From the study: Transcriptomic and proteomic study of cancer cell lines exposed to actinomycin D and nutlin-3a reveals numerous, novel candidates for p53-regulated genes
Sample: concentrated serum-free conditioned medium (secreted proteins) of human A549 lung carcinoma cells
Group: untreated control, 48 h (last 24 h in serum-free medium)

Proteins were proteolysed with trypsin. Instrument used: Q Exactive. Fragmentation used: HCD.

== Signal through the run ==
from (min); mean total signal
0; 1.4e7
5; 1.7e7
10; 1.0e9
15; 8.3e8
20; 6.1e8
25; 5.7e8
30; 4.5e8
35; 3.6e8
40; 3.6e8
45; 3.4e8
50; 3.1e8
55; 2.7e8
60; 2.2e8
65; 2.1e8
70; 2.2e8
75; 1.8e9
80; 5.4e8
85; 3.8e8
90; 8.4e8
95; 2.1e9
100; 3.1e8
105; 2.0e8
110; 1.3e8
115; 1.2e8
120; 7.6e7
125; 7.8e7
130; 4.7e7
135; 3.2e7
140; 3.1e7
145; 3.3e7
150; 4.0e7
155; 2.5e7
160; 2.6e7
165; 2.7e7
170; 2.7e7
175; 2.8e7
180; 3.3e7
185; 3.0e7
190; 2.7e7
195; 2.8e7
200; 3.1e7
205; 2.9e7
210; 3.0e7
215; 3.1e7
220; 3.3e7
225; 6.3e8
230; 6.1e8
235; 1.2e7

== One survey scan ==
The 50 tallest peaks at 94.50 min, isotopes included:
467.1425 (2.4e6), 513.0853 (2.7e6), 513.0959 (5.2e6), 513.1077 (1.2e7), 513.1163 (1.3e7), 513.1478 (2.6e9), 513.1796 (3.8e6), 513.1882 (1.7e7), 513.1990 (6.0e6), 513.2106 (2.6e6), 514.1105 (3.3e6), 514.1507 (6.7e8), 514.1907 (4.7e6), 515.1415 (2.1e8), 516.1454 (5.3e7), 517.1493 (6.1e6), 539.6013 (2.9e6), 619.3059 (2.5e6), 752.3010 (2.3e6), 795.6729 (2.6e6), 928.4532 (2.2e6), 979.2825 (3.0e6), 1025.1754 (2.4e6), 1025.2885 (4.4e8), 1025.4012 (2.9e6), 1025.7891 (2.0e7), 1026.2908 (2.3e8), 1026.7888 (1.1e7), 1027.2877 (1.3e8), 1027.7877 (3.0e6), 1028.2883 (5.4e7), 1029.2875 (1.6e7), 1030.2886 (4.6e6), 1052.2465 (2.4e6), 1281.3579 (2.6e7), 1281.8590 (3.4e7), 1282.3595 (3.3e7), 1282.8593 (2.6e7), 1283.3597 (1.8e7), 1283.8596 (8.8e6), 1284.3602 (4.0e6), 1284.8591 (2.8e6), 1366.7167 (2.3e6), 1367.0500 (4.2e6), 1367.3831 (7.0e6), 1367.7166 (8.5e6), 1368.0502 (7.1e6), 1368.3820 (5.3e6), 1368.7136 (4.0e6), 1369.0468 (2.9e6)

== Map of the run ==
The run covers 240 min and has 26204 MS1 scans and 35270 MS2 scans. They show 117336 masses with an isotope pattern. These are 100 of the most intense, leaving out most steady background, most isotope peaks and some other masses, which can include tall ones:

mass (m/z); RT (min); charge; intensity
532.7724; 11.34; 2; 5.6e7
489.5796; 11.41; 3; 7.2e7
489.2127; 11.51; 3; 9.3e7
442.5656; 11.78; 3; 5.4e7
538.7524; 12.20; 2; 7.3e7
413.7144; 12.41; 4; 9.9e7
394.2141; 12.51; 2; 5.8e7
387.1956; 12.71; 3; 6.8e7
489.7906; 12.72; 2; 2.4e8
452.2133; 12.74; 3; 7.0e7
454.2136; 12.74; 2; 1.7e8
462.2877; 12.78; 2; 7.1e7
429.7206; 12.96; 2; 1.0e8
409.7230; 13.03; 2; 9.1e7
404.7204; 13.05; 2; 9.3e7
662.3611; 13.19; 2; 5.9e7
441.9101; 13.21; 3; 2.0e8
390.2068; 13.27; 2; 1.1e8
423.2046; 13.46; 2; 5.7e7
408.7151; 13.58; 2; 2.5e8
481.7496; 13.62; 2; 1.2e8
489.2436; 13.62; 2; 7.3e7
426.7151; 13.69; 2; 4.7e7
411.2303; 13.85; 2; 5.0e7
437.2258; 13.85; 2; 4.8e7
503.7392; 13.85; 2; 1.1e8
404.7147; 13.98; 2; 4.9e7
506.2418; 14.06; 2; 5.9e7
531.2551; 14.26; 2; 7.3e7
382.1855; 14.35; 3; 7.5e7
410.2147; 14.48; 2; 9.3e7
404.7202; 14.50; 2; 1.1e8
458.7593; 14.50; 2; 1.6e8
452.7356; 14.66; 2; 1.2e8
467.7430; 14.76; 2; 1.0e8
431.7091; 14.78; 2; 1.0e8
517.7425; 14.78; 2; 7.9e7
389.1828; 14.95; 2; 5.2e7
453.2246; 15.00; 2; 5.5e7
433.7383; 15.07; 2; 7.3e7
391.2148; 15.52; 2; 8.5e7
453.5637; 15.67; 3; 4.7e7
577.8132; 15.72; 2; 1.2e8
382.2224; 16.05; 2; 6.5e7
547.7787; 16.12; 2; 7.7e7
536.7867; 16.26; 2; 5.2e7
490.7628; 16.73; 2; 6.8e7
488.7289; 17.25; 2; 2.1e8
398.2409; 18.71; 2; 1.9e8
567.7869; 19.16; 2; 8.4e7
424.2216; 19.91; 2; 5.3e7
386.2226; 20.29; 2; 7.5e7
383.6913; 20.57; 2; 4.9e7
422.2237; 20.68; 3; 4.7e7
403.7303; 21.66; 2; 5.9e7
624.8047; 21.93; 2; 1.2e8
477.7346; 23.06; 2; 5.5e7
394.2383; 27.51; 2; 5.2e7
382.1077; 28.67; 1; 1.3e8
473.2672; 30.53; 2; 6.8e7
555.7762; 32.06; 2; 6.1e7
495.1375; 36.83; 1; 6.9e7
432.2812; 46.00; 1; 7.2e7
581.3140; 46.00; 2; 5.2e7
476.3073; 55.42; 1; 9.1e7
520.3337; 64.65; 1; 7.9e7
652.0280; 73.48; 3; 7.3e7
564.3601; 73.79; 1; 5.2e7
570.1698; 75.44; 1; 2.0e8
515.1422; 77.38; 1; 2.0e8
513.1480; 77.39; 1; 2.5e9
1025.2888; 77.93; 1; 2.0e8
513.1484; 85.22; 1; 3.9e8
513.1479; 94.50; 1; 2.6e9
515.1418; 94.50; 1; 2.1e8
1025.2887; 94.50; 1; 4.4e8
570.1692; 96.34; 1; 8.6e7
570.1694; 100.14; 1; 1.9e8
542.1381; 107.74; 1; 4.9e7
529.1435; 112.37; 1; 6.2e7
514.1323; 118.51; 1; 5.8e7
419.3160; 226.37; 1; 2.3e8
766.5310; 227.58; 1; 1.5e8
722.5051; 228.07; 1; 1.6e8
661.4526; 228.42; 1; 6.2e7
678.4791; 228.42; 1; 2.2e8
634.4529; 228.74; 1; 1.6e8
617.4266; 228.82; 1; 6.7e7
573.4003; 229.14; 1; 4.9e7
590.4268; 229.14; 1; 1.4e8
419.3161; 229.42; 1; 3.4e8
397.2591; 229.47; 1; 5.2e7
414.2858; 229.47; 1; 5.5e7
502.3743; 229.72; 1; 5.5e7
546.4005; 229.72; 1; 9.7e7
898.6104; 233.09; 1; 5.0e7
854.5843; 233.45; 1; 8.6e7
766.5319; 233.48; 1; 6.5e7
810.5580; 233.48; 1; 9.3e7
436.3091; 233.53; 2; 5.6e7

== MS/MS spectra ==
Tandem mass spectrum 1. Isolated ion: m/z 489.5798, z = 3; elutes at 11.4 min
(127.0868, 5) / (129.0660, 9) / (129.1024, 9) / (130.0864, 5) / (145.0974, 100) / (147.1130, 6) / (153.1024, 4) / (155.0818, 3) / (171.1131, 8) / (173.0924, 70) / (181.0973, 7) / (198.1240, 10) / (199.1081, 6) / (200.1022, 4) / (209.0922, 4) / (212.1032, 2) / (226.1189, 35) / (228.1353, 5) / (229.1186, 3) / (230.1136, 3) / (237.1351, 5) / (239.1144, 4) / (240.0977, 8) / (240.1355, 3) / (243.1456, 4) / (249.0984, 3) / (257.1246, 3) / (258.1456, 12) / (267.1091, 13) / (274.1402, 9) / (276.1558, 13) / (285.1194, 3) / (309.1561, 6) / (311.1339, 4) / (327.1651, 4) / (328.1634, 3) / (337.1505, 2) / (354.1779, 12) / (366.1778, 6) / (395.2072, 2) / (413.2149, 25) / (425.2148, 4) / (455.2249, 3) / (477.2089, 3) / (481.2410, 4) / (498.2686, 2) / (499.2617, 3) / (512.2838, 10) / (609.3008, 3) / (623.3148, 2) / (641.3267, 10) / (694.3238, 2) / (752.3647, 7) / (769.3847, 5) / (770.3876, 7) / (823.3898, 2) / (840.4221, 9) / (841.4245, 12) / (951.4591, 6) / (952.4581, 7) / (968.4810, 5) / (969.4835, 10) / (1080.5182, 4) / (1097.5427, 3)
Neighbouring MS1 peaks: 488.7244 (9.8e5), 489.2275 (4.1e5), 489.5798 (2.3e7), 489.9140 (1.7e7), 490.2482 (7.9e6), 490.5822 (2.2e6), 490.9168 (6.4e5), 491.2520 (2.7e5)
Peptide: TATPQQAQEVHEK
Reliability: firm, 99%
Next best: n/a
Assignments:
145.0974,a2+
173.0924,b2+
226.1189,internal PQ
413.2149,y3+
267.1091,internal HE
276.1558,y2+
354.1779,internal PQQ
258.1456,y2-H2O+
512.2838,y4+
198.1240,internal PQ-CO
641.3267,y5+
274.1402,b3+
129.1024,y1-H2O+
840.4221,y7+
171.1131,internal TP-CO
181.0973,internal TP-H2O
952.4581,y8-NH3+ 13C
752.3647,y6-NH3+
147.1130,y1+
366.1778,internal EVH
951.4591,y8-NH3+
199.1081,internal TP
309.1561,internal TPQ-H2O
769.3847,y6+
968.4810,y8+
130.0864,y1-NH3+
237.1351,internal VH
481.2410,b5-H2O+
239.1144,internal HE-CO
425.2148,internal PQQA
327.1651,internal TPQ
200.1022,internal QA
155.0818,b2-H2O+
229.1186,internal EV
455.2249,internal TPQQ
328.1634,internal QQA
257.1246,internal QQ
609.3008,b6-H2O+
249.0984,internal HE-H2O
623.3148,y5-H2O+
395.2072,y3-H2O+
823.3898,y7-NH3+

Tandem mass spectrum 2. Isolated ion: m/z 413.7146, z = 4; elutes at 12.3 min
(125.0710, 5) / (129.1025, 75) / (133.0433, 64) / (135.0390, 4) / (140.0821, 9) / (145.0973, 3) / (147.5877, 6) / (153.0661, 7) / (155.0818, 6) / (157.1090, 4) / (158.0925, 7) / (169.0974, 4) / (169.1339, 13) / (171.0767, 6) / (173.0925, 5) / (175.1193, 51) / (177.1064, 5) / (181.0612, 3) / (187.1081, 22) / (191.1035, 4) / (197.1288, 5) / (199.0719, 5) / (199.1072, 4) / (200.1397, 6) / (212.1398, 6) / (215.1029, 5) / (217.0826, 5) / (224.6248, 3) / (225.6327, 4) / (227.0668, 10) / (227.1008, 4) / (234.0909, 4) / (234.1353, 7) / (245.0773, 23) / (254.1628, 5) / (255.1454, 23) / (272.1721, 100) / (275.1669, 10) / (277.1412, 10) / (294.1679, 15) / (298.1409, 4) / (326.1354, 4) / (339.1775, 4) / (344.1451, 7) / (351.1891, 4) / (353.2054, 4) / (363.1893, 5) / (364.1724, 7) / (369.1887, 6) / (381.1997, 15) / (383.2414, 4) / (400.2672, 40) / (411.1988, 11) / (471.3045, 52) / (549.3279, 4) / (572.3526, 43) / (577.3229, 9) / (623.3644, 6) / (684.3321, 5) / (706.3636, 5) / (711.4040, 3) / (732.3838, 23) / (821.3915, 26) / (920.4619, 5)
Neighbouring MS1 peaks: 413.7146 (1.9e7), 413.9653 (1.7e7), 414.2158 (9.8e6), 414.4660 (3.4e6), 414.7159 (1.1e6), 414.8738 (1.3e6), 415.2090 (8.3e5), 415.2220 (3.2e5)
Peptide: HRSPVEDVC[Carbamidomethyl]TAKPR
Reliability: firm, 99%
Next best: n/a
Assignments:
272.1721,y2+
133.0433,immonium C(cam)
471.3045,y4+
175.1193,y1+
572.3526,y5+
400.2672,y3+
821.3915,b7+
732.3838,y6+
245.0773,internal ED
255.1454,y2-NH3+
187.1081,internal DV-CO
294.1679,b2+
381.1997,b3+
169.1339,internal PV-CO
411.1988,b7++
277.1412,b2-NH3+
227.0668,internal ED-H2O
577.3229,b5+
364.1724,b3-NH3+
158.0925,y1-NH3+
344.1451,internal VED
155.0818,internal TA-H2O
200.1397,internal AK
147.5877,b2++
173.0925,internal TA
197.1288,internal PV
920.4619,b8+
217.0826,internal ED-CO
363.1893,b3-H2O+
254.1628,y2-H2O+
215.1029,internal DV
706.3636,b6+
549.3279,a5+
326.1354,internal VED-H2O
353.2054,a3+
191.1035,b3++
157.1090,y1-H2O+
383.2414,y3-NH3+
145.0973,internal TA-CO

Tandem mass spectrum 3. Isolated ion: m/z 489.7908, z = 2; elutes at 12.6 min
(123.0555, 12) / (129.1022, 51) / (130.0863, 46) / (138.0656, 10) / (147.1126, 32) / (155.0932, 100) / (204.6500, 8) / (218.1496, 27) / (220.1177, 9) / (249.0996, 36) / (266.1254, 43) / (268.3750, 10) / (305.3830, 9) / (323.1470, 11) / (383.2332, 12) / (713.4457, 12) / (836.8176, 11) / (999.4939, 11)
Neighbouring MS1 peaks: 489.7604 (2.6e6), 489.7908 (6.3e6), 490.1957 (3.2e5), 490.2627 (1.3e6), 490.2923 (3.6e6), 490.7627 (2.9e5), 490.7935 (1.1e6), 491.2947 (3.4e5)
Peptide: HQPTAIIAK
Reliability: good, 90%
Next best: n/a
Assignments:
129.1022,y1-H2O+
130.0863,y1-NH3+
266.1254,b2+
249.0996,b2-NH3+
147.1126,y1+
218.1496,y2+
713.4457,y7+

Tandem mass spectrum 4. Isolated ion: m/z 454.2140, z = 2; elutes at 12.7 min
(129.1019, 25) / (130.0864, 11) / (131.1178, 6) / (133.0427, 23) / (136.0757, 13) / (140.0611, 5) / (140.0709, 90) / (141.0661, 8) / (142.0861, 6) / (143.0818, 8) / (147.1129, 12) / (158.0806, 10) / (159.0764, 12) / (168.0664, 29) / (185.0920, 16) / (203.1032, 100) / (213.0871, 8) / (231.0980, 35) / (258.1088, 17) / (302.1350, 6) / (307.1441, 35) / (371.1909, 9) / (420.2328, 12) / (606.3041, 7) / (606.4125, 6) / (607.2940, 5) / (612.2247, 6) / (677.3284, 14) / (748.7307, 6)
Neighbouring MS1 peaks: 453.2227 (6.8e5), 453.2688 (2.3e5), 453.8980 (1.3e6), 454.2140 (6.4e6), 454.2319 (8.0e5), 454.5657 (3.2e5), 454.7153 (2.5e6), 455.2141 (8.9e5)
Peptide: TEAADLC[Carbamidomethyl]K
Reliability: firm, 98%
Next best: n/a
Assignments:
203.1032,a2+
231.0980,b2+
307.1441,y2+
129.1019,y1-H2O+
133.0427,immonium C(cam)
258.1088,internal AAD
677.3284,y6+
420.2328,y3+
147.1129,y1+
130.0864,y1-NH3+
371.1909,internal AADL
213.0871,b2-H2O+
143.0818,internal AA
302.1350,b3+

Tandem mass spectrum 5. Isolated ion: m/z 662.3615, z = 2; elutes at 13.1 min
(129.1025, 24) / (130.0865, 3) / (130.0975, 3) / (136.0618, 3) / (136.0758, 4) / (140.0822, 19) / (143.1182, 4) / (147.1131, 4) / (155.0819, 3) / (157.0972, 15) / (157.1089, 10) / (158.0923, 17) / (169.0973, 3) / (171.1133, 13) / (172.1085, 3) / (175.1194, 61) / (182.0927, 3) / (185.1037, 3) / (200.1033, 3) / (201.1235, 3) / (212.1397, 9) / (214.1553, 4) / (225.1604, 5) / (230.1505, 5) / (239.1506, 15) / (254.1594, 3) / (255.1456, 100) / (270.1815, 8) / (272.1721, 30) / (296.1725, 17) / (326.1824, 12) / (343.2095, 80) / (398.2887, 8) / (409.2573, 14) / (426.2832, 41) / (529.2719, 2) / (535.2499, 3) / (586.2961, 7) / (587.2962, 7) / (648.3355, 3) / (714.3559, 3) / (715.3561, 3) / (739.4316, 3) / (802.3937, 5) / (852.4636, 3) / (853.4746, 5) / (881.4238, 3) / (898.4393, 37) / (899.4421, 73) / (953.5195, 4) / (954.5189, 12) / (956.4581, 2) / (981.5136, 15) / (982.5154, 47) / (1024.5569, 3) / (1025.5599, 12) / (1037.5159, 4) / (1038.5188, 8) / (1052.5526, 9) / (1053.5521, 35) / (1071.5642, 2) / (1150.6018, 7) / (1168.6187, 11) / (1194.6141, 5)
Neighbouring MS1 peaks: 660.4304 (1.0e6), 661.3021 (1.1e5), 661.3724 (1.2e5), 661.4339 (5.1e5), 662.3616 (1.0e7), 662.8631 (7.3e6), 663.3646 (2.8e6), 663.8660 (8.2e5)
Peptide: LGVRPSQGGEAPR
Reliability: firm, 99%
Next best: n/a
Assignments:
255.1456,y2-NH3+
343.2095,y3+
175.1194,y1+
426.2832,b4+
898.4393,y9+
272.1721,y2+
129.1025,internal GV-CO
158.0923,y1-NH3+
981.5136,b10+
157.0972,internal GV
409.2573,b4-NH3+
171.1133,b2+
326.1824,y3-NH3+
157.1089,y1-H2O+
1052.5526,b11+
270.1815,b3+
398.2887,a4+
586.2961,y6+
143.1182,a2+
953.5195,a10+
1037.5159,y10-NH3+
1024.5569,a11+
852.4636,b9+
254.1594,y2-H2O+
169.0973,internal AP
714.3559,y7+
529.2719,y5+

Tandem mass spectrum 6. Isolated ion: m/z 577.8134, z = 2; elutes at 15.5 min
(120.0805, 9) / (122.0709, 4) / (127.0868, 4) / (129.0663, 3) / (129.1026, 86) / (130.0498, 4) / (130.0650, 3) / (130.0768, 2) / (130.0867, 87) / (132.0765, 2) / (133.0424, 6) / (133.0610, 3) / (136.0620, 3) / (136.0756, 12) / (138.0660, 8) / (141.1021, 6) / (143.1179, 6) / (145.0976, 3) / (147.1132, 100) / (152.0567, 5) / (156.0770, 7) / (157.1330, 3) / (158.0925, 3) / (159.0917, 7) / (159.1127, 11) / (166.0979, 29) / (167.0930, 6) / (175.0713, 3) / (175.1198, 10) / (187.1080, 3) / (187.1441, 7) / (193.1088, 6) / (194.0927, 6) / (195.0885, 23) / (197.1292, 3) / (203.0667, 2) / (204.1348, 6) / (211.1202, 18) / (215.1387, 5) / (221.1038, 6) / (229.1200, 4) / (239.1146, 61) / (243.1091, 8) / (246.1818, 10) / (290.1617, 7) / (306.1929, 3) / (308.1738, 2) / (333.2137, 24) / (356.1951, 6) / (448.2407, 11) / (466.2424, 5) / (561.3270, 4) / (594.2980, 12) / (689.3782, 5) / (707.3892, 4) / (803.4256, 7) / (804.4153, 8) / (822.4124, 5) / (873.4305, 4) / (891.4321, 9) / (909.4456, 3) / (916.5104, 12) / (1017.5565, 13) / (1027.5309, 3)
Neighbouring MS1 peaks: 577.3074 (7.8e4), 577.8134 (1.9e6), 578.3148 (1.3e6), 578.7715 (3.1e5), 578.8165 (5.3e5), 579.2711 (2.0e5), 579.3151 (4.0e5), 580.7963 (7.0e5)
Peptide: HTLNQIDSVK
Reliability: firm, 99%
Next best: n/a
Assignments:
147.1132,y1+
130.0867,y1-NH3+
129.1026,y1-H2O+
239.1146,b2+
333.2137,y3+
211.1202,a2+
1017.5565,y9+
594.2980,b5+
916.5104,y8+
448.2407,y4+
159.1127,internal SV-CO
246.1818,y2+
891.4321,b8-H2O+
243.1091,internal NQ
187.1441,internal TL-CO
803.4256,y7+
221.1038,b2-H2O+
356.1951,internal LNQ
215.1387,internal TL
822.4124,b7+
689.3782,y6+
466.2424,b4+
707.3892,b6+
561.3270,y5+
229.1200,internal ID
909.4456,b8+
197.1292,internal TL-H2O
187.1080,internal SV
175.0713,internal DS-CO
203.0667,internal DS

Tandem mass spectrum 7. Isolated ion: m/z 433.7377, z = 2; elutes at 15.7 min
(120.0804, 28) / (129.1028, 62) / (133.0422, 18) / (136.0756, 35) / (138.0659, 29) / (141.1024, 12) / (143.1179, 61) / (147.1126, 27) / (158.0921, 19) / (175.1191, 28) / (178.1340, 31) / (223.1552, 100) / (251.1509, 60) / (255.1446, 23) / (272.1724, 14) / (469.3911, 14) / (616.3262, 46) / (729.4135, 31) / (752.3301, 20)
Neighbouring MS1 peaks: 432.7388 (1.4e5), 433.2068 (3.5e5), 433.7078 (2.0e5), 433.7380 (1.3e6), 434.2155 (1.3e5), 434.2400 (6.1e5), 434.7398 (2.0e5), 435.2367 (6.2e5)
Peptide: HLAC[Carbamidomethyl]LPR
Reliability: good, 95%
Next best: n/a
Assignments:
223.1552,a2+
251.1509,b2+
616.3262,y5+
729.4135,y6+
175.1191,y1+
255.1446,y2-NH3+
158.0921,y1-NH3+
133.0422,immonium C(cam)
272.1724,y2+

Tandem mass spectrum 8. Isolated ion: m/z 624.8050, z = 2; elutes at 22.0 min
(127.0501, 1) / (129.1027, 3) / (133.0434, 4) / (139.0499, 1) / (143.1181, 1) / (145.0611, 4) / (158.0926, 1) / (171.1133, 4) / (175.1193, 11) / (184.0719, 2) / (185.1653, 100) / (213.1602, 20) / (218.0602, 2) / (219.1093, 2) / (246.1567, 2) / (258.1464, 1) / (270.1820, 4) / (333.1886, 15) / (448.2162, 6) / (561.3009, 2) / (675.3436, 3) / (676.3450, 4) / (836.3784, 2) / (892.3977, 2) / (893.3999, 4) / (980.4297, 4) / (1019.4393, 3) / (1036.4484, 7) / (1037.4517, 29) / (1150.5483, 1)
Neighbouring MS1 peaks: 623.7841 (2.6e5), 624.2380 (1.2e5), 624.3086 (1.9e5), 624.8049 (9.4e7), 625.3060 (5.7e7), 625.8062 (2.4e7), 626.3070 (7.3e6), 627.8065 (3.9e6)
Peptide: VIGSGC[Carbamidomethyl]NLDSAR
Reliability: firm, 99%
Next best: n/a
Assignments:
185.1653,a2+
213.1602,b2+
333.1886,y3+
175.1193,y1+
1036.4484,y10+
448.2162,y4+
133.0434,immonium C(cam)
145.0611,internal GS
171.1133,internal IG
270.1820,b3+
675.3436,y6+
246.1567,y2+
218.0602,internal GC[Carbamidomethyl]
561.3009,y5+
892.3977,y8+
127.0501,internal GS-H2O
143.1181,internal IG-CO
158.0926,y1-NH3+
258.1464,internal IGS

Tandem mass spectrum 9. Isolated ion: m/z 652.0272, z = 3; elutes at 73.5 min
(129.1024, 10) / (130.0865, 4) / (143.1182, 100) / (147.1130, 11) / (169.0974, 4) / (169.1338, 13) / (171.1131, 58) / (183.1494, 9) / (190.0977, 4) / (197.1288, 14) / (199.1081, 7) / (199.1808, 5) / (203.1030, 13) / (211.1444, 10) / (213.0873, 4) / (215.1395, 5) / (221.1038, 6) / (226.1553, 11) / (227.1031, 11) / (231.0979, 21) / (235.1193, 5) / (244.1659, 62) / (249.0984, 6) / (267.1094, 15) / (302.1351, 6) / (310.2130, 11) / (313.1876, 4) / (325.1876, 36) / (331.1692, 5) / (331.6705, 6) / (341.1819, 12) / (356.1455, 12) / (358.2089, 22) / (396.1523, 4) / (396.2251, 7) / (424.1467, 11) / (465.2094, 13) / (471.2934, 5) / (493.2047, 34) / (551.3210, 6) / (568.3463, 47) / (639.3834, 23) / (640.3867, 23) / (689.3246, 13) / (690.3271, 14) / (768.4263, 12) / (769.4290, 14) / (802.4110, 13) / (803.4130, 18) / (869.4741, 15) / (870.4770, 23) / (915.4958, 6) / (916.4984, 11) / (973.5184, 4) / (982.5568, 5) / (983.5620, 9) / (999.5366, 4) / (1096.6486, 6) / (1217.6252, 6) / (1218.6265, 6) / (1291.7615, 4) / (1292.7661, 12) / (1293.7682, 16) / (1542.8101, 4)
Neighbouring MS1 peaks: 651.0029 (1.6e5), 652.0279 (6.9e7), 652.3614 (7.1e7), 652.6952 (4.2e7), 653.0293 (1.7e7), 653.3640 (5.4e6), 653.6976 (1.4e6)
Peptide: VAPEEHPVLLTEAPLNPK
Reliability: firm, 99%
Next best: n/a
Assignments:
143.1182,a2+
244.1659,y2+
171.1131,b2+
568.3463,y5+
325.1876,internal PLN
493.2047,internal PEEH
639.3834,y6+
358.2089,y3+
231.0979,internal TE
267.1094,internal EH
869.4741,y8+
197.1288,internal PV
689.3246,internal PEEHPV
169.1338,internal PV-CO
203.1030,internal TE-CO
356.1455,internal PEE
768.4263,y7+
341.1819,y3-NH3+
226.1553,y2-H2O+
227.1031,internal PE
147.1130,y1+
310.2130,internal PVL
129.1024,y1-H2O+
211.1444,internal PL
183.1494,internal PL-CO
396.2251,internal APLN
199.1081,internal PE-CO
302.1351,internal TEA
249.0984,internal EH-H2O
551.3210,y5-NH3+
215.1395,internal LT
982.5568,y9+
471.2934,y4+
235.1193,internal HP
130.0865,y1-NH3+
213.0873,internal TE-H2O
169.0974,internal AP
396.1523,internal EEH
1291.7615,y12+

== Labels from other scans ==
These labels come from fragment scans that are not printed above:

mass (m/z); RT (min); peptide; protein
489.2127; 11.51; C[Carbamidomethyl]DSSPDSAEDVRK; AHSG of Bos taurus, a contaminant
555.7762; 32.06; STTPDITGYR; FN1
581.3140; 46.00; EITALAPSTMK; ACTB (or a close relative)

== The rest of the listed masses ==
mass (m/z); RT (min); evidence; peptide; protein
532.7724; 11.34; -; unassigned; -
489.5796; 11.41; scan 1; TATPQQAQEVHEK; TPI1
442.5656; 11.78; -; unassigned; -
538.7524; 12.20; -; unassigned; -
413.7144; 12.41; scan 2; HRSPVEDVC[Carbamidomethyl]TAKPR; SERPINC1 of Bos taurus, a contaminant
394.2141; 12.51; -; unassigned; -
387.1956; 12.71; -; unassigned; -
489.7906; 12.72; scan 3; HQPTAIIAK; TKT
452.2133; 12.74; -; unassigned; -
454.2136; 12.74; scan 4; TEAADLC[Carbamidomethyl]K; CD44
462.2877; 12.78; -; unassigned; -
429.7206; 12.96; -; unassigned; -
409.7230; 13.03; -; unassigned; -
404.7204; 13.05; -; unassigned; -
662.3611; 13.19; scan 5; LGVRPSQGGEAPR; FN1
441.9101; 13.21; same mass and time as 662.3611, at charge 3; LGVRPSQGGEAPR; FN1
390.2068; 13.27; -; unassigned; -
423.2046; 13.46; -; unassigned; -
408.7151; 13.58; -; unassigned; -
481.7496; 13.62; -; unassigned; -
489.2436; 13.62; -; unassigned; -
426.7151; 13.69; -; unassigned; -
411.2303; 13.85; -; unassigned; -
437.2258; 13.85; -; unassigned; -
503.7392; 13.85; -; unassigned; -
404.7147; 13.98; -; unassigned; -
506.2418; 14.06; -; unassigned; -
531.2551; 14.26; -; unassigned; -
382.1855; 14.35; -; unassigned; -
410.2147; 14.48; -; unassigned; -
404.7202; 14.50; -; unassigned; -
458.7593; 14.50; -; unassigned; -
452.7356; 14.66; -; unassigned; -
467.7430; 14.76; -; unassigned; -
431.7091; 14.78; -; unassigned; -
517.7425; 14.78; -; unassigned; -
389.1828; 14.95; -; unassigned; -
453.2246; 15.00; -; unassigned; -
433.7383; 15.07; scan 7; HLAC[Carbamidomethyl]LPR; TIMP1
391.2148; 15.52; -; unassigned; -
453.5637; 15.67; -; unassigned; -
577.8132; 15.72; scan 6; HTLNQIDSVK; AHSG of Bos taurus, a contaminant
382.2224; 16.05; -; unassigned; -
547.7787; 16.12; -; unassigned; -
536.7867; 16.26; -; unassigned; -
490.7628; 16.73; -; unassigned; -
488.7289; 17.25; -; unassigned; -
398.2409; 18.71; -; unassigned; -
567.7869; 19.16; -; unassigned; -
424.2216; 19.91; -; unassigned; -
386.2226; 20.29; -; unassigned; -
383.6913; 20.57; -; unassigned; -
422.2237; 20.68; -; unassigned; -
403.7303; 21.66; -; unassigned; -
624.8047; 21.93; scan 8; VIGSGC[Carbamidomethyl]NLDSAR; LDHB (or a close relative)
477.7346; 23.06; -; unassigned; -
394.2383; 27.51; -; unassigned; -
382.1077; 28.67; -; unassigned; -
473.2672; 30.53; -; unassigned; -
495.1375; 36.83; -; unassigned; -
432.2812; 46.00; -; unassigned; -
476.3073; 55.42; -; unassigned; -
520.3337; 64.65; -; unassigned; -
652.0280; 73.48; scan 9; VAPEEHPVLLTEAPLNPK; ACTB (or a close relative)
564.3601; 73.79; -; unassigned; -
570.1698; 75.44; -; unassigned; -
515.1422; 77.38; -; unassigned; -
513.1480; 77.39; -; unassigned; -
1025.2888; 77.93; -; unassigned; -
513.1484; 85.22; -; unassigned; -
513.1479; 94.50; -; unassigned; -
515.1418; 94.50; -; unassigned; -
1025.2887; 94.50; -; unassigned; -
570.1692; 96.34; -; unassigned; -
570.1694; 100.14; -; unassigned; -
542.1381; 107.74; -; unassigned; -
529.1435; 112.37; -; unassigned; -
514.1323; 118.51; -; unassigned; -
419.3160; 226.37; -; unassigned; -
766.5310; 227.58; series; likely a PEG-type polymer or detergent, one of a series with steps of C2H4O; -
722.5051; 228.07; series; likely a PEG-type polymer or detergent, one of a series with steps of C2H4O; -
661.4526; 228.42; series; likely a PEG-type polymer or detergent, one of a series with steps of C2H4O; -
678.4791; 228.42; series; likely a PEG-type polymer or detergent, one of a series with steps of C2H4O; -
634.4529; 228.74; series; likely a PEG-type polymer or detergent, one of a series with steps of C2H4O; -
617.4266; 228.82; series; likely a PEG-type polymer or detergent, one of a series with steps of C2H4O; -
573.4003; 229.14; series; likely a PEG-type polymer or detergent, one of a series with steps of C2H4O; -
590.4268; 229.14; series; likely a PEG-type polymer or detergent, one of a series with steps of C2H4O; -
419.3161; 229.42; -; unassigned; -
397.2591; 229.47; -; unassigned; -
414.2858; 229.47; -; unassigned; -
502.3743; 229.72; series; likely a PEG-type polymer or detergent, one of a series with steps of C2H4O; -
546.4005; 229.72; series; likely a PEG-type polymer or detergent, one of a series with steps of C2H4O; -
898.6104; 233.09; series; likely a PEG-type polymer or detergent, one of a series with steps of C2H4O; -
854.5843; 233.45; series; likely a PEG-type polymer or detergent, one of a series with steps of C2H4O; -
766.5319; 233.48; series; likely a PEG-type polymer or detergent, one of a series with steps of C2H4O; -
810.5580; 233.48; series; likely a PEG-type polymer or detergent, one of a series with steps of C2H4O; -
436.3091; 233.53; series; likely a PEG-type polymer or detergent, one of a series with steps of C2H4O; -

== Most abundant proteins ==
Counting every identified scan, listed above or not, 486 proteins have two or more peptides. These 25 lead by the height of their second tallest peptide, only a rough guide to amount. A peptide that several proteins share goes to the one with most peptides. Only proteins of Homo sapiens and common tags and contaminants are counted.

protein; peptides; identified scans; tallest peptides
Alpha-2-HS-glycoprotein (AHSG, P12763, Bos taurus), a common contaminant; 8; 108; 1.2e8 9.3e7 2.4e7
Actin, cytoplasmic 1 (ACTB, P60709); 15; 122; 1.3e8 7.3e7 6.2e7
Fibronectin (FN1, P02751); 57; 511; 1.1e8 6.1e7 5.9e7
L-lactate dehydrogenase B chain (LDHB, P07195); 14; 70; 1.2e8 4.4e7 2.1e7
Triosephosphate isomerase (TPI1, P60174); 14; 84; 7.2e7 3.7e7 2.0e7
Plasminogen activator inhibitor 1 (SERPINE1, P05121); 9; 43; 5.6e7 3.6e7 2.2e7
Endoplasmic reticulum chaperone BiP (HSPA5, P11021); 25; 140; 4.1e7 2.9e7 1.3e7
Filamin-A (FLNA, P21333); 64; 307; 3.2e7 2.6e7 2.0e7
Clusterin (CLU, P10909); 15; 175; 4.2e7 2.6e7 2.4e7
Antithrombin-III (SERPINC1, P41361, Bos taurus), a common contaminant; 14; 86; 9.9e7 2.6e7 2.1e7
Pyruvate kinase PKM (PKM, P14618); 18; 82; 3.1e7 2.5e7 1.9e7
Fructose-bisphosphate aldolase A (ALDOA, P04075); 13; 60; 2.7e7 2.4e7 1.7e7
Transketolase (TKT, P29401); 18; 149; 2.4e8 2.3e7 2.3e7
Heat shock cognate 71 kDa protein (HSPA8, P11142); 16; 105; 2.9e7 2.3e7 1.8e7
Alpha-enolase (ENO1, P06733); 11; 75; 5.3e7 2.1e7 1.3e7
Procathepsin L (CTSL, P07711); 9; 74; 2.9e7 2.1e7 7.2e6
Insulin-like growth factor-binding protein 7 (IGFBP7, Q16270); 12; 93; 2.0e7 2.0e7 1.8e7
Aldehyde dehydrogenase 1A1 (ALDH1A1, P00352); 18; 102; 2.3e7 1.9e7 1.9e7
Mucin-5AC (MUC5AC, P98088); 56; 343; 2.1e7 1.7e7 1.6e7
Calsyntenin-1 (CLSTN1, O94985); 18; 77; 1.7e7 1.7e7 1.6e7
Tyrosine-protein kinase receptor UFO (AXL, P30530); 4; 42; 1.6e7 1.6e7 1.3e7
Elongation factor 1-alpha 1 (EEF1A1, P68104) (or a close relative); 6; 22; 1.6e7 1.6e7 1.6e6
Filamin-B (FLNB, O75369); 73; 322; 3.2e7 1.5e7 1.5e7
Prelamin-A/C (LMNA, P02545); 32; 103; 1.6e7 1.5e7 1.4e7
Trypsin (P00761, Sus scrofa), a common contaminant; 2; 5; 1.5e7 1.5e7

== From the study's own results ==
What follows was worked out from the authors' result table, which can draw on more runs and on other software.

Proteins in serum-free conditioned medium of untreated human A549 lung carcinoma cells (1 to 236 of 1418)

A549 lung adenocarcinoma cells were grown in serum-containing medium and then kept in serum-free medium for a further day. The medium was then collected, cleared of debris and concentrated before analysis. It contains proteins that the cells secrete or shed, as well as material released from dying cells.

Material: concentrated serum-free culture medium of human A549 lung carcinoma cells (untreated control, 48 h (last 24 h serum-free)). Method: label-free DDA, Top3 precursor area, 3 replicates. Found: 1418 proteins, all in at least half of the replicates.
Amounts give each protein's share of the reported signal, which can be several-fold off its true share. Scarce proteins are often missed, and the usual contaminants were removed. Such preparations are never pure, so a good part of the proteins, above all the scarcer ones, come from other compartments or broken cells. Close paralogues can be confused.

- FN1, Fibronectin [P02751] — 6.2%, usual location: secreted and extracellular space
- ACTB, Actin, cytoplasmic 1 [P60709] — 5.1%, usual location: cytoplasm and cytoskeleton
- TKT, Transketolase [P29401] — 3.6%
- MUC5AC, Mucin-5AC [P98088] — 3.2%, usual location: secreted
- FLNA, Filamin-A [P21333] — 2.7%, usual location: cytoplasm and cell cortex
- FLNB, Filamin-B [O75369] — 2.5%, usual location: cytoplasm and cell cortex
- HSPG2, Basement membrane-specific heparan sulfate proteoglycan core protein [P98160] — 2.3%, usual location: secreted and extracellular space
- LDHB, L-lactate dehydrogenase B chain [P07195] — 2%, usual location: cytoplasm and mitochondrion
- ENO1, Alpha-enolase [P06733] — 1.6%, usual location: cytoplasm and cell membrane
- ALDH1A1, Aldehyde dehydrogenase 1A1 [P00352] — 1.5%, usual location: cytoplasm and cytosol
- LGALS3BP, Galectin-3-binding protein [Q08380] — 1.4%, usual location: secreted and extracellular space
- LAMA5, Laminin subunit alpha-5 [O15230] — 1.4%, usual location: secreted and extracellular space
- LDHA, L-lactate dehydrogenase A chain [P00338] — 1.3%, usual location: cytoplasm
- CLSTN1, Calsyntenin-1 [O94985] — 1.2%, usual location: postsynaptic cell membrane and endoplasmic reticulum
- THBS1, Thrombospondin-1 [P07996] — 1.2%, usual location: secreted and cell surface
- LMNA, Prelamin-A/C [P02545] — 1.2%, usual location: nucleus and nucleoplasm
- HSPA8, Heat shock cognate 71 kDa protein [P11142] — 1.2%, usual location: cytoplasm and melanosome
- PKM, Pyruvate kinase PKM [P14618] — 1.1%, usual location: cytoplasm and nucleus
- PRDX1, Peroxiredoxin-1 [Q06830] — 1.1%, usual location: cytoplasm and melanosome
- ACTN4, Alpha-actinin-4 [O43707] — 1.1%, usual location: nucleus and cytoplasm
- CD44, CD44 antigen [P16070] — 1.1%, usual location: cell membrane and cell projection
- SERPINE1, Plasminogen activator inhibitor 1 [P05121] — 1%, usual location: secreted
- CLU, Clusterin [P10909] — 0.96%, usual location: secreted and cytoplasm
- IGFBP7, Insulin-like growth factor-binding protein 7 [Q16270] — 0.91%, usual location: secreted
- ALDOA, Fructose-bisphosphate aldolase A [P04075] — 0.89%, usual location: cytoplasm and myofibril
- TPI1, Triosephosphate isomerase [P60174] — 0.86%, usual location: cytoplasm
- LAMC1, Laminin subunit gamma-1 [P11047] — 0.81%, usual location: secreted and extracellular space
- TIMP1, Metalloproteinase inhibitor 1 [P01033] — 0.79%, usual location: secreted
- AGRN, Agrin [O00468] — 0.76%, usual location: secreted and extracellular space
- LAMB1, Laminin subunit beta-1 [P07942] — 0.74%, usual location: secreted and extracellular space
- AXL, Tyrosine-protein kinase receptor UFO [P30530] — 0.62%, usual location: cell membrane
- HSPA5, Endoplasmic reticulum chaperone BiP [P11021] — 0.6%, usual location: endoplasmic reticulum and melanosome
- GPC1, Glypican-1 [P35052] — 0.6%, usual location: cell membrane and endosome
- CTSL, Procathepsin L [P07711] — 0.57%, usual location: lysosome and apical cell membrane
- AKR1B10, Aldo-keto reductase family 1 member B10 [O60218] — 0.55%, usual location: lysosome and secreted
- HSP90AA1, Heat shock protein HSP 90-alpha [P07900] — 0.55%, usual location: nucleus and cytoplasm
- ACLY, ATP-citrate synthase [P53396] — 0.55%, usual location: cytoplasm and cytosol
- TGFBI, Transforming growth factor-beta-induced protein ig-h3 [Q15582] — 0.53%, usual location: secreted and extracellular space
- IGFBP4, Insulin-like growth factor-binding protein 4 [P22692] — 0.51%, usual location: secreted
- PLEC, Plectin [Q15149] — 0.5%, usual location: cytoplasm and cytoskeleton
- GOLM1, Golgi membrane protein 1 [Q8NBJ4] — 0.5%, usual location: Golgi
- NPC2, NPC intracellular cholesterol transporter 2 [P61916] — 0.5%, usual location: secreted and endoplasmic reticulum
- LOXL2, Lysyl oxidase homolog 2 [Q9Y4K0] — 0.49%, usual location: secreted and extracellular space
- FSCN1, Fascin [Q16658] — 0.46%, usual location: cytoplasm and cytosol
- VCP, Transitional endoplasmic reticulum ATPase [P55072] — 0.45%, usual location: cytoplasm and cytosol
- CTSB, Cathepsin B [P07858] — 0.45%, usual location: lysosome and melanosome
- NRCAM, Neuronal cell adhesion molecule [Q92823] — 0.44%, usual location: cell membrane and cell projection
- GPI, Glucose-6-phosphate isomerase [P06744] — 0.44%, usual location: cytoplasm and secreted
- EEF2, Elongation factor 2 [P13639] — 0.43%, usual location: cytoplasm and nucleus
- SPTBN1, Spectrin beta chain, non-erythrocytic 1 [Q01082] — 0.4%, usual location: cytoplasm and cytoskeleton
- PGD, 6-phosphogluconate dehydrogenase, decarboxylating [P52209] — 0.38%, usual location: cytoplasm
- SPTAN1, Spectrin alpha chain, non-erythrocytic 1 [Q13813] — 0.35%, usual location: cytoplasm and cytoskeleton
- HSP90AB1, Heat shock protein HSP 90-beta [P08238] — 0.35%, usual location: cytoplasm and melanosome
- ALDH3A1, Aldehyde dehydrogenase, dimeric NADP-preferring [P30838] — 0.33%, usual location: cytoplasm
- APP, Amyloid-beta precursor protein [P05067] — 0.31%, usual location: cell membrane and membrane
- MSN, Moesin [P26038] — 0.3%, usual location: cell membrane and cytoplasm
- FCGBP, IgGFc-binding protein [Q9Y6R7] — 0.3%, usual location: secreted
- PGK1, Phosphoglycerate kinase 1 [P00558] — 0.29%, usual location: cytoplasm and cytosol
- PPIB, Peptidyl-prolyl cis-trans isomerase B [P23284] — 0.29%, usual location: virion and endoplasmic reticulum
- COL7A1, Collagen alpha-1(VII) chain [Q02388] — 0.29%, usual location: secreted and extracellular space
- PAPPA, Pappalysin-1 [Q13219] — 0.28%, usual location: secreted
- QSOX1, Sulfhydryl oxidase 1 [O00391] — 0.28%, usual location: Golgi and secreted
- EEF1A1, Elongation factor 1-alpha 1 [P68104] — 0.28%, usual location: cytoplasm and nucleus
- TUBB4B, Tubulin beta-4B chain [P68371] — 0.28%, usual location: cytoplasm and cytoskeleton
- CTSD, Cathepsin D [P07339] — 0.27%, usual location: lysosome and melanosome
- RPS27A, Ubiquitin-ribosomal protein eS31 fusion protein [P62979] — 0.27%, usual location: cytoplasm and nucleus
- PPIA, Peptidyl-prolyl cis-trans isomerase A [P62937] — 0.27%, usual location: cytoplasm and secreted
- HSPA1B, Heat shock 70 kDa protein 1B [P0DMV9] — 0.26%, usual location: cytoplasm and cytoskeleton
- IGFBP6, Insulin-like growth factor-binding protein 6 [P24592] — 0.26%, usual location: secreted
- PSAP, Prosaposin [P07602] — 0.25%, usual location: lysosome and secreted
- H2BC21, Histone H2B type 2-E [Q16778] — 0.24%, usual location: nucleus and chromosome
- VIM, Vimentin [P08670] — 0.24%, usual location: cytoplasm and cytoskeleton
- NEO1, Neogenin [Q92859] — 0.23%, usual location: cell membrane
- SERPINE2, Glia-derived nexin [P07093] — 0.23%, usual location: secreted and extracellular space
- EIF3L, Eukaryotic translation initiation factor 3 subunit L [Q9Y262] — 0.22%, usual location: cytoplasm
- PSMA6, Proteasome subunit alpha type-6 [P60900] — 0.22%, usual location: cytoplasm and nucleus
- G6PD, Glucose-6-phosphate 1-dehydrogenase [P11413] — 0.22%, usual location: cytoplasm and cytosol
- PFN1, Profilin-1 [P07737] — 0.22%, usual location: cytoplasm and cytoskeleton
- BMP1, Bone morphogenetic protein 1 [P13497] — 0.22%, usual location: Golgi and secreted
- AKR1B1, Aldo-keto reductase family 1 member B1 [P15121] — 0.22%, usual location: cytoplasm
- STC2, Stanniocalcin-2 [O76061] — 0.22%, usual location: secreted
- TXNRD1, Thioredoxin reductase 1, cytoplasmic [Q16881] — 0.21%, usual location: cytoplasm and nucleus
- NCL, Nucleolin [P19338] — 0.21%, usual location: nucleus and nucleolus
- CTSZ, Cathepsin Z [Q9UBR2] — 0.2%, usual location: lysosome
- CALR, Calreticulin [P27797] — 0.2%, usual location: endoplasmic reticulum and cytoplasm
- GAPDH, Glyceraldehyde-3-phosphate dehydrogenase [P04406] — 0.2%, usual location: cytoplasm and cytosol
- C1S, Complement C1s subcomponent [P09871] — 0.2%, usual location: secreted and cell surface
- PVR, Poliovirus receptor [P15151] — 0.2%, usual location: cell membrane and secreted
- COL5A2, Collagen alpha-2(V) chain [P05997] — 0.2%, usual location: secreted and extracellular space
- HNRNPA1, Heterogeneous nuclear ribonucleoprotein A1 [P09651] — 0.2%, usual location: nucleus and cytoplasm
- KRT8, Keratin, type II cytoskeletal 8 [P05787] — 0.19%, usual location: cytoplasm and nucleus
- NME2, Nucleoside diphosphate kinase B [P22392] — 0.19%, usual location: cytoplasm and cell projection
- SDC4, Syndecan-4 [P31431] — 0.19%, usual location: membrane and secreted
- AKR1C3, Aldo-keto reductase family 1 member C3 [P42330] — 0.19%, usual location: cytoplasm
- CLTC, Clathrin heavy chain 1 [Q00610] — 0.19%, usual location: cytoplasmic vesicle membrane and membrane
- C3, Complement C3 [P01024] — 0.18%, usual location: secreted and cell surface
- P4HB, Protein disulfide-isomerase [P07237] — 0.18%, usual location: endoplasmic reticulum and melanosome
- WDR1, WD repeat-containing protein 1 [O75083] — 0.18%, usual location: cytoplasm and cytoskeleton
- NQO1, NAD(P)H dehydrogenase [quinone] 1 [P15559] — 0.18%, usual location: cytoplasm and cytosol
- DKK1, Dickkopf-related protein 1 [O94907] — 0.17%, usual location: secreted
- FAT1, Protocadherin Fat 1 [Q14517] — 0.17%, usual location: cell membrane and nucleus
- TIMP2, Metalloproteinase inhibitor 2 [P16035] — 0.17%, usual location: secreted
- MYH9, Myosin-9 [P35579] — 0.17%, usual location: cytoplasm and cytoskeleton
- CORO1C, Coronin-1C [Q9ULV4] — 0.16%, usual location: cell membrane and cell projection
- DAG1, Dystroglycan 1 [Q14118] — 0.16%, usual location: secreted and extracellular space
- MDH2, Malate dehydrogenase, mitochondrial [P40926] — 0.16%, usual location: mitochondrion
- LMAN2, Vesicular integral-membrane protein VIP36 [Q12907] — 0.16%, usual location: endoplasmic reticulum and Golgi
- FASN, Fatty acid synthase [P49327] — 0.16%, usual location: cytoplasm and melanosome
- PSMB5, Proteasome subunit beta type-5 [P28074] — 0.15%, usual location: cytoplasm and nucleus
- PROCR, Endothelial protein C receptor [Q9UNN8] — 0.15%, usual location: membrane
- GSR, Glutathione reductase, mitochondrial [P00390] — 0.15%, usual location: mitochondrion and cytoplasm
- FBN2, Fibrillin-2 [P35556] — 0.15%, usual location: secreted and extracellular space
- RACK1, Small ribosomal subunit protein RACK1 [P63244] — 0.15%, usual location: cell membrane and cytoplasm
- CD109, CD109 antigen [Q6YHK3] — 0.14%, usual location: cell membrane
- CCT8, T-complex protein 1 subunit theta [P50990] — 0.14%, usual location: cytoplasm and cytoskeleton
- ITGB1, Integrin beta-1 [P05556] — 0.14%, usual location: cell membrane and cell projection
- FSTL1, Follistatin-related protein 1 [Q12841] — 0.14%, usual location: secreted
- HSPA4, Heat shock 70 kDa protein 4 [P34932] — 0.14%, usual location: cytoplasm
- TGOLN2, Trans-Golgi network integral membrane protein 2 [O43493] — 0.14%, usual location: cell membrane and Golgi
- YBX1, Y-box-binding protein 1 [P67809] — 0.14%, usual location: cytoplasm and nucleus
- SRSF1, Serine/arginine-rich splicing factor 1 [Q07955] — 0.14%, usual location: cytoplasm and nucleus
- SMOC1, SPARC-related modular calcium-binding protein 1 [Q9H4F8] — 0.14%, usual location: secreted and extracellular space
- LAMC2, Laminin subunit gamma-2 [Q13753] — 0.14%, usual location: secreted and extracellular space
- GNS, N-acetylglucosamine-6-sulfatase [P15586] — 0.13%, usual location: lysosome
- VCAN, Versican core protein [P13611] — 0.13%, usual location: secreted and extracellular space
- PSMC3, 26S proteasome regulatory subunit 6A [P17980] — 0.13%, usual location: cytoplasm and nucleus
- HSP90B1, Endoplasmin [P14625] — 0.13%, usual location: endoplasmic reticulum and sarcoplasmic reticulum lumen
- GRN, Progranulin [P28799] — 0.13%, usual location: secreted and lysosome
- MAP1B, Microtubule-associated protein 1B [P46821] — 0.13%, usual location: cytoplasm and cytoskeleton
- PSMB6, Proteasome subunit beta type-6 [P28072] — 0.13%, usual location: cytoplasm and nucleus
- PLAU, Urokinase-type plasminogen activator [P00749] — 0.13%, usual location: secreted
- ITGA3, Integrin alpha-3 [P26006] — 0.13%, usual location: cell membrane and cell projection
- SRGN, Serglycin [P10124] — 0.13%, usual location: cytoplasmic granule and cytolytic granule
- MFGE8, Lactadherin [Q08431] — 0.13%, usual location: membrane and secreted
- TPM2, Tropomyosin beta chain [P07951] — 0.13%, usual location: cytoplasm and cytoskeleton
- LDLR, Low-density lipoprotein receptor [P01130] — 0.13%, usual location: cell membrane and membrane
- PTGR1, Prostaglandin reductase 1 [Q14914] — 0.13%, usual location: cytoplasm
- EZR, Ezrin [P15311] — 0.13%, usual location: apical cell membrane and cell projection
- IGFBP3, Insulin-like growth factor-binding protein 3 [P17936] — 0.13%, usual location: secreted and nucleus
- FBLN1, Fibulin-1 [P23142] — 0.13%, usual location: secreted and extracellular space
- TXN, Thioredoxin [P10599] — 0.12%, usual location: nucleus and cytoplasm
- C1R, Complement C1r subcomponent [P00736] — 0.12%, usual location: secreted and cell surface
- EPRS1, Bifunctional glutamate/proline--tRNA ligase [P07814] — 0.12%, usual location: cytoplasm and cytosol
- GGCT, Gamma-glutamylcyclotransferase [O75223] — 0.12%
- MET, Hepatocyte growth factor receptor [P08581] — 0.12%, usual location: membrane and secreted
- YWHAZ, 14-3-3 protein zeta/delta [P63104] — 0.12%, usual location: cytoplasm and melanosome
- PDIA3, Protein disulfide-isomerase A3 [P30101] — 0.11%, usual location: endoplasmic reticulum and melanosome
- VCL, Vinculin [P18206] — 0.11%, usual location: cell membrane and cell junction
- IDH1, Isocitrate dehydrogenase [NADP] cytoplasmic [O75874] — 0.11%, usual location: cytoplasm and cytosol
- DDB1, DNA damage-binding protein 1 [Q16531] — 0.11%, usual location: cytoplasm and nucleus
- PEBP1, Phosphatidylethanolamine-binding protein 1 [P30086] — 0.11%, usual location: cytoplasm
- KRT18, Keratin, type I cytoskeletal 18 [P05783] — 0.11%, usual location: nucleus and cytoplasm
- PLOD1, Procollagen-lysine,2-oxoglutarate 5-dioxygenase 1 [Q02809] — 0.11%, usual location: rough endoplasmic reticulum membrane
- HNRNPA2B1, Heterogeneous nuclear ribonucleoproteins A2/B1 [P22626] — 0.11%, usual location: nucleus and nucleoplasm
- TCP1, T-complex protein 1 subunit alpha [P17987] — 0.11%, usual location: cytoplasm and cytosol
- PDIA4, Protein disulfide-isomerase A4 [P13667] — 0.11%, usual location: endoplasmic reticulum and melanosome
- NUCB1, Nucleobindin-1 [Q02818] — 0.11%, usual location: Golgi and cytoplasm
- PTPRF, Receptor-type tyrosine-protein phosphatase F [P10586] — 0.11%, usual location: membrane
- LTBP3, Latent-transforming growth factor beta-binding protein 3 [Q9NS15] — 0.11%, usual location: secreted and extracellular space
- HMGN1, Non-histone chromosomal protein HMG-14 [P05114] — 0.11%, usual location: nucleus and cytoplasm
- LGMN, Legumain [Q99538] — 0.1%, usual location: lysosome
- MAP4, Microtubule-associated protein 4 [P27816] — 0.1%, usual location: cytoplasm and cytoskeleton
- SLC3A2, Amino acid transporter heavy chain SLC3A2 [P08195] — 0.1%, usual location: apical cell membrane and cell membrane
- ILF3, Interleukin enhancer-binding factor 3 [Q12906] — 0.1%, usual location: nucleus and nucleolus
- SFPQ, Splicing factor, proline- and glutamine-rich [P23246] — 0.1%, usual location: nucleus and cytoplasm
- NRP1, Neuropilin-1 [O14786] — 0.1%, usual location: secreted and mitochondrion
- NRP2, Neuropilin-2 [O60462] — 0.098%, usual location: membrane and secreted
- RPL10A, Large ribosomal subunit protein uL1 [P62906] — 0.098%, usual location: cytoplasm
- PSMB7, Proteasome subunit beta type-7 [Q99436] — 0.097%, usual location: cytoplasm and nucleus
- AHNAK, Neuroblast differentiation-associated protein AHNAK [Q09666] — 0.097%, usual location: nucleus
- NRG1, Pro-neuregulin-1, membrane-bound isoform [Q02297] — 0.097%, usual location: cell membrane and secreted
- COCH, Cochlin [O43405] — 0.097%, usual location: secreted and extracellular space
- COL6A1, Collagen alpha-1(VI) chain [P12109] — 0.096%, usual location: secreted and extracellular space
- ALCAM, CD166 antigen [Q13740] — 0.093%, usual location: cell membrane and cell projection
- SERBP1, SERPINE1 mRNA-binding protein 1 [Q8NC51] — 0.093%, usual location: cytoplasm and nucleus
- TUBA4A, Tubulin alpha-4A chain [P68366] — 0.09%, usual location: cytoplasm and cytoskeleton
- RPS3, Small ribosomal subunit protein uS3 [P23396] — 0.09%, usual location: cytoplasm and nucleus
- NAMPT, Nicotinamide phosphoribosyltransferase [P43490] — 0.09%, usual location: nucleus and cytoplasm
- IQGAP1, Ras GTPase-activating-like protein IQGAP1 [P46940] — 0.09%, usual location: cell membrane and nucleus
- MDH1, Malate dehydrogenase, cytoplasmic [P40925] — 0.085%, usual location: cytoplasm and cytosol
- CAD, Multifunctional protein CAD [P27708] — 0.085%, usual location: cytoplasm and nucleus
- PDGFD, Platelet-derived growth factor D [Q9GZP0] — 0.085%, usual location: secreted
- ACTN1, Alpha-actinin-1 [P12814] — 0.085%, usual location: cytoplasm and cytoskeleton
- ATRN, Attractin [O75882] — 0.084%, usual location: cell membrane and secreted
- DSG2, Desmoglein-2 [Q14126] — 0.084%, usual location: cell membrane and cell junction
- AHCY, Adenosylhomocysteinase [P23526] — 0.082%, usual location: cytoplasm and melanosome
- MUC5B, Mucin-5B [Q9HC84] — 0.082%, usual location: secreted
- HSPB1, Heat shock protein beta-1 [P04792] — 0.081%, usual location: cytoplasm and nucleus
- GALNT2, Polypeptide N-acetylgalactosaminyltransferase 2 [Q10471] — 0.08%, usual location: Golgi and secreted
- SPP1, Osteopontin [P10451] — 0.08%, usual location: secreted
- NPM1, Nucleophosmin [P06748] — 0.08%, usual location: nucleus and nucleolus
- APLP2, Amyloid beta precursor like protein 2 [Q06481] — 0.08%, usual location: cell membrane and nucleus
- PCSK9, Proprotein convertase subtilisin/kexin type 9 [Q8NBP7] — 0.08%, usual location: cytoplasm and secreted
- EIF4B, Eukaryotic translation initiation factor 4B [P23588] — 0.078%
- RPL5, Large ribosomal subunit protein uL18 [P46777] — 0.077%, usual location: cytoplasm and nucleus
- LTA4H, Leukotriene A-4 hydrolase [P09960] — 0.077%, usual location: cytoplasm
- HNRNPL, Heterogeneous nuclear ribonucleoprotein L [P14866] — 0.075%, usual location: nucleus and nucleoplasm
- PEPD, Xaa-Pro dipeptidase [P12955] — 0.074%
- HSPD1, 60 kDa heat shock protein, mitochondrial [P10809] — 0.073%, usual location: mitochondrion
- GALNT10, Polypeptide N-acetylgalactosaminyltransferase 10 [Q86SR1] — 0.073%, usual location: Golgi
- UCHL1, Ubiquitin carboxyl-terminal hydrolase isozyme L1 [P09936] — 0.073%, usual location: cytoplasm and endoplasmic reticulum
- SOD1, Superoxide dismutase [Cu-Zn] [P00441] — 0.072%, usual location: cytoplasm and nucleus
- B4GALT1, Beta-1,4-galactosyltransferase 1 [P15291] — 0.072%, usual location: Golgi and cell membrane
- TFRC, Transferrin receptor protein 1 [P02786] — 0.072%, usual location: cell membrane and melanosome
- STAM2, Signal transducing adapter molecule 2 [O75886] — 0.071%, usual location: cytoplasm and early endosome membrane
- DYNC1H1, Cytoplasmic dynein 1 heavy chain 1 [Q14204] — 0.069%, usual location: cytoplasm and cytoskeleton
- BTD, Biotinidase [P43251] — 0.069%, usual location: secreted and extracellular space
- PABPC1, Polyadenylate-binding protein 1 [P11940] — 0.068%, usual location: cytoplasm and stress granule
- NPTX1, Neuronal pentraxin-1 [Q15818] — 0.068%, usual location: secreted and cytoplasmic vesicle
- ACTR3, Actin-related protein 3 [P61158] — 0.067%, usual location: cytoplasm and cytoskeleton
- CANT1, Soluble calcium-activated nucleotidase 1 [Q8WVQ1] — 0.065%, usual location: endoplasmic reticulum and Golgi
- CTTN, Src substrate cortactin [Q14247] — 0.065%, usual location: cytoplasm and cytoskeleton
- HNRNPK, Heterogeneous nuclear ribonucleoprotein K [P61978] — 0.065%, usual location: cytoplasm and nucleus
- MATN2, Matrilin-2 [O00339] — 0.064%, usual location: secreted
- GSN, Gelsolin [P06396] — 0.064%, usual location: cytoplasm and cytoskeleton
- BCAM, Basal cell adhesion molecule [P50895] — 0.064%, usual location: cell membrane
- PSAT1, Phosphoserine aminotransferase [Q9Y617] — 0.064%
- B2M, Beta-2-microglobulin [P61769] — 0.064%, usual location: secreted and cell surface
- XRCC5, X-ray repair cross-complementing protein 5 [P13010] — 0.064%, usual location: nucleus and nucleolus
- TUBA1C, Tubulin alpha-1C chain [Q9BQE3] — 0.062%, usual location: cytoplasm and cytoskeleton
- EIF2S3, Eukaryotic translation initiation factor 2 subunit 3 [P41091] — 0.061%, usual location: cytoplasm and cytosol
- CCT7, T-complex protein 1 subunit eta [Q99832] — 0.061%, usual location: cytoplasm
- PCNA, Proliferating cell nuclear antigen [P12004] — 0.06%, usual location: nucleus
- PSMB1, Proteasome subunit beta type-1 [P20618] — 0.06%, usual location: cytoplasm and nucleus
- ADGRG6, Adhesion G-protein coupled receptor G6 [Q86SQ4] — 0.059%, usual location: cell membrane
- PLS3, Plastin-3 [P13797] — 0.059%, usual location: cytoplasm
- UGDH, UDP-glucose 6-dehydrogenase [O60701] — 0.058%
- CCT2, T-complex protein 1 subunit beta [P78371] — 0.058%, usual location: cytoplasm
- GAA, Lysosomal alpha-glucosidase [P10253] — 0.058%, usual location: lysosome
- ATIC, Bifunctional purine biosynthesis protein ATIC [P31939] — 0.057%, usual location: cytoplasm and cytosol
- FKBP4, Peptidyl-prolyl cis-trans isomerase FKBP4 [Q02790] — 0.057%, usual location: cytoplasm and cytosol
- DPYSL2, Dihydropyrimidinase-related protein 2 [Q16555] — 0.057%, usual location: cytoplasm and cytosol
- GDI2, Rab GDP dissociation inhibitor beta [P50395] — 0.057%, usual location: cytoplasm and membrane
- LAP3, Cytosol aminopeptidase [P28838] — 0.056%, usual location: cytoplasm
- HSPE1, 10 kDa heat shock protein, mitochondrial [P61604] — 0.055%, usual location: mitochondrion
- EEF1G, Elongation factor 1-gamma [P26641] — 0.055%

Extracellular matrix and basement-membrane proteins are prominent, including fibronectin, perlecan (HSPG2), laminin chains, agrin and thrombospondin-1, as is the airway mucin MUC5AC. Abundant cytosolic proteins such as actin, filamins, transketolase and glycolytic enzymes also appear. These most likely come from cell leakage rather than true secretion.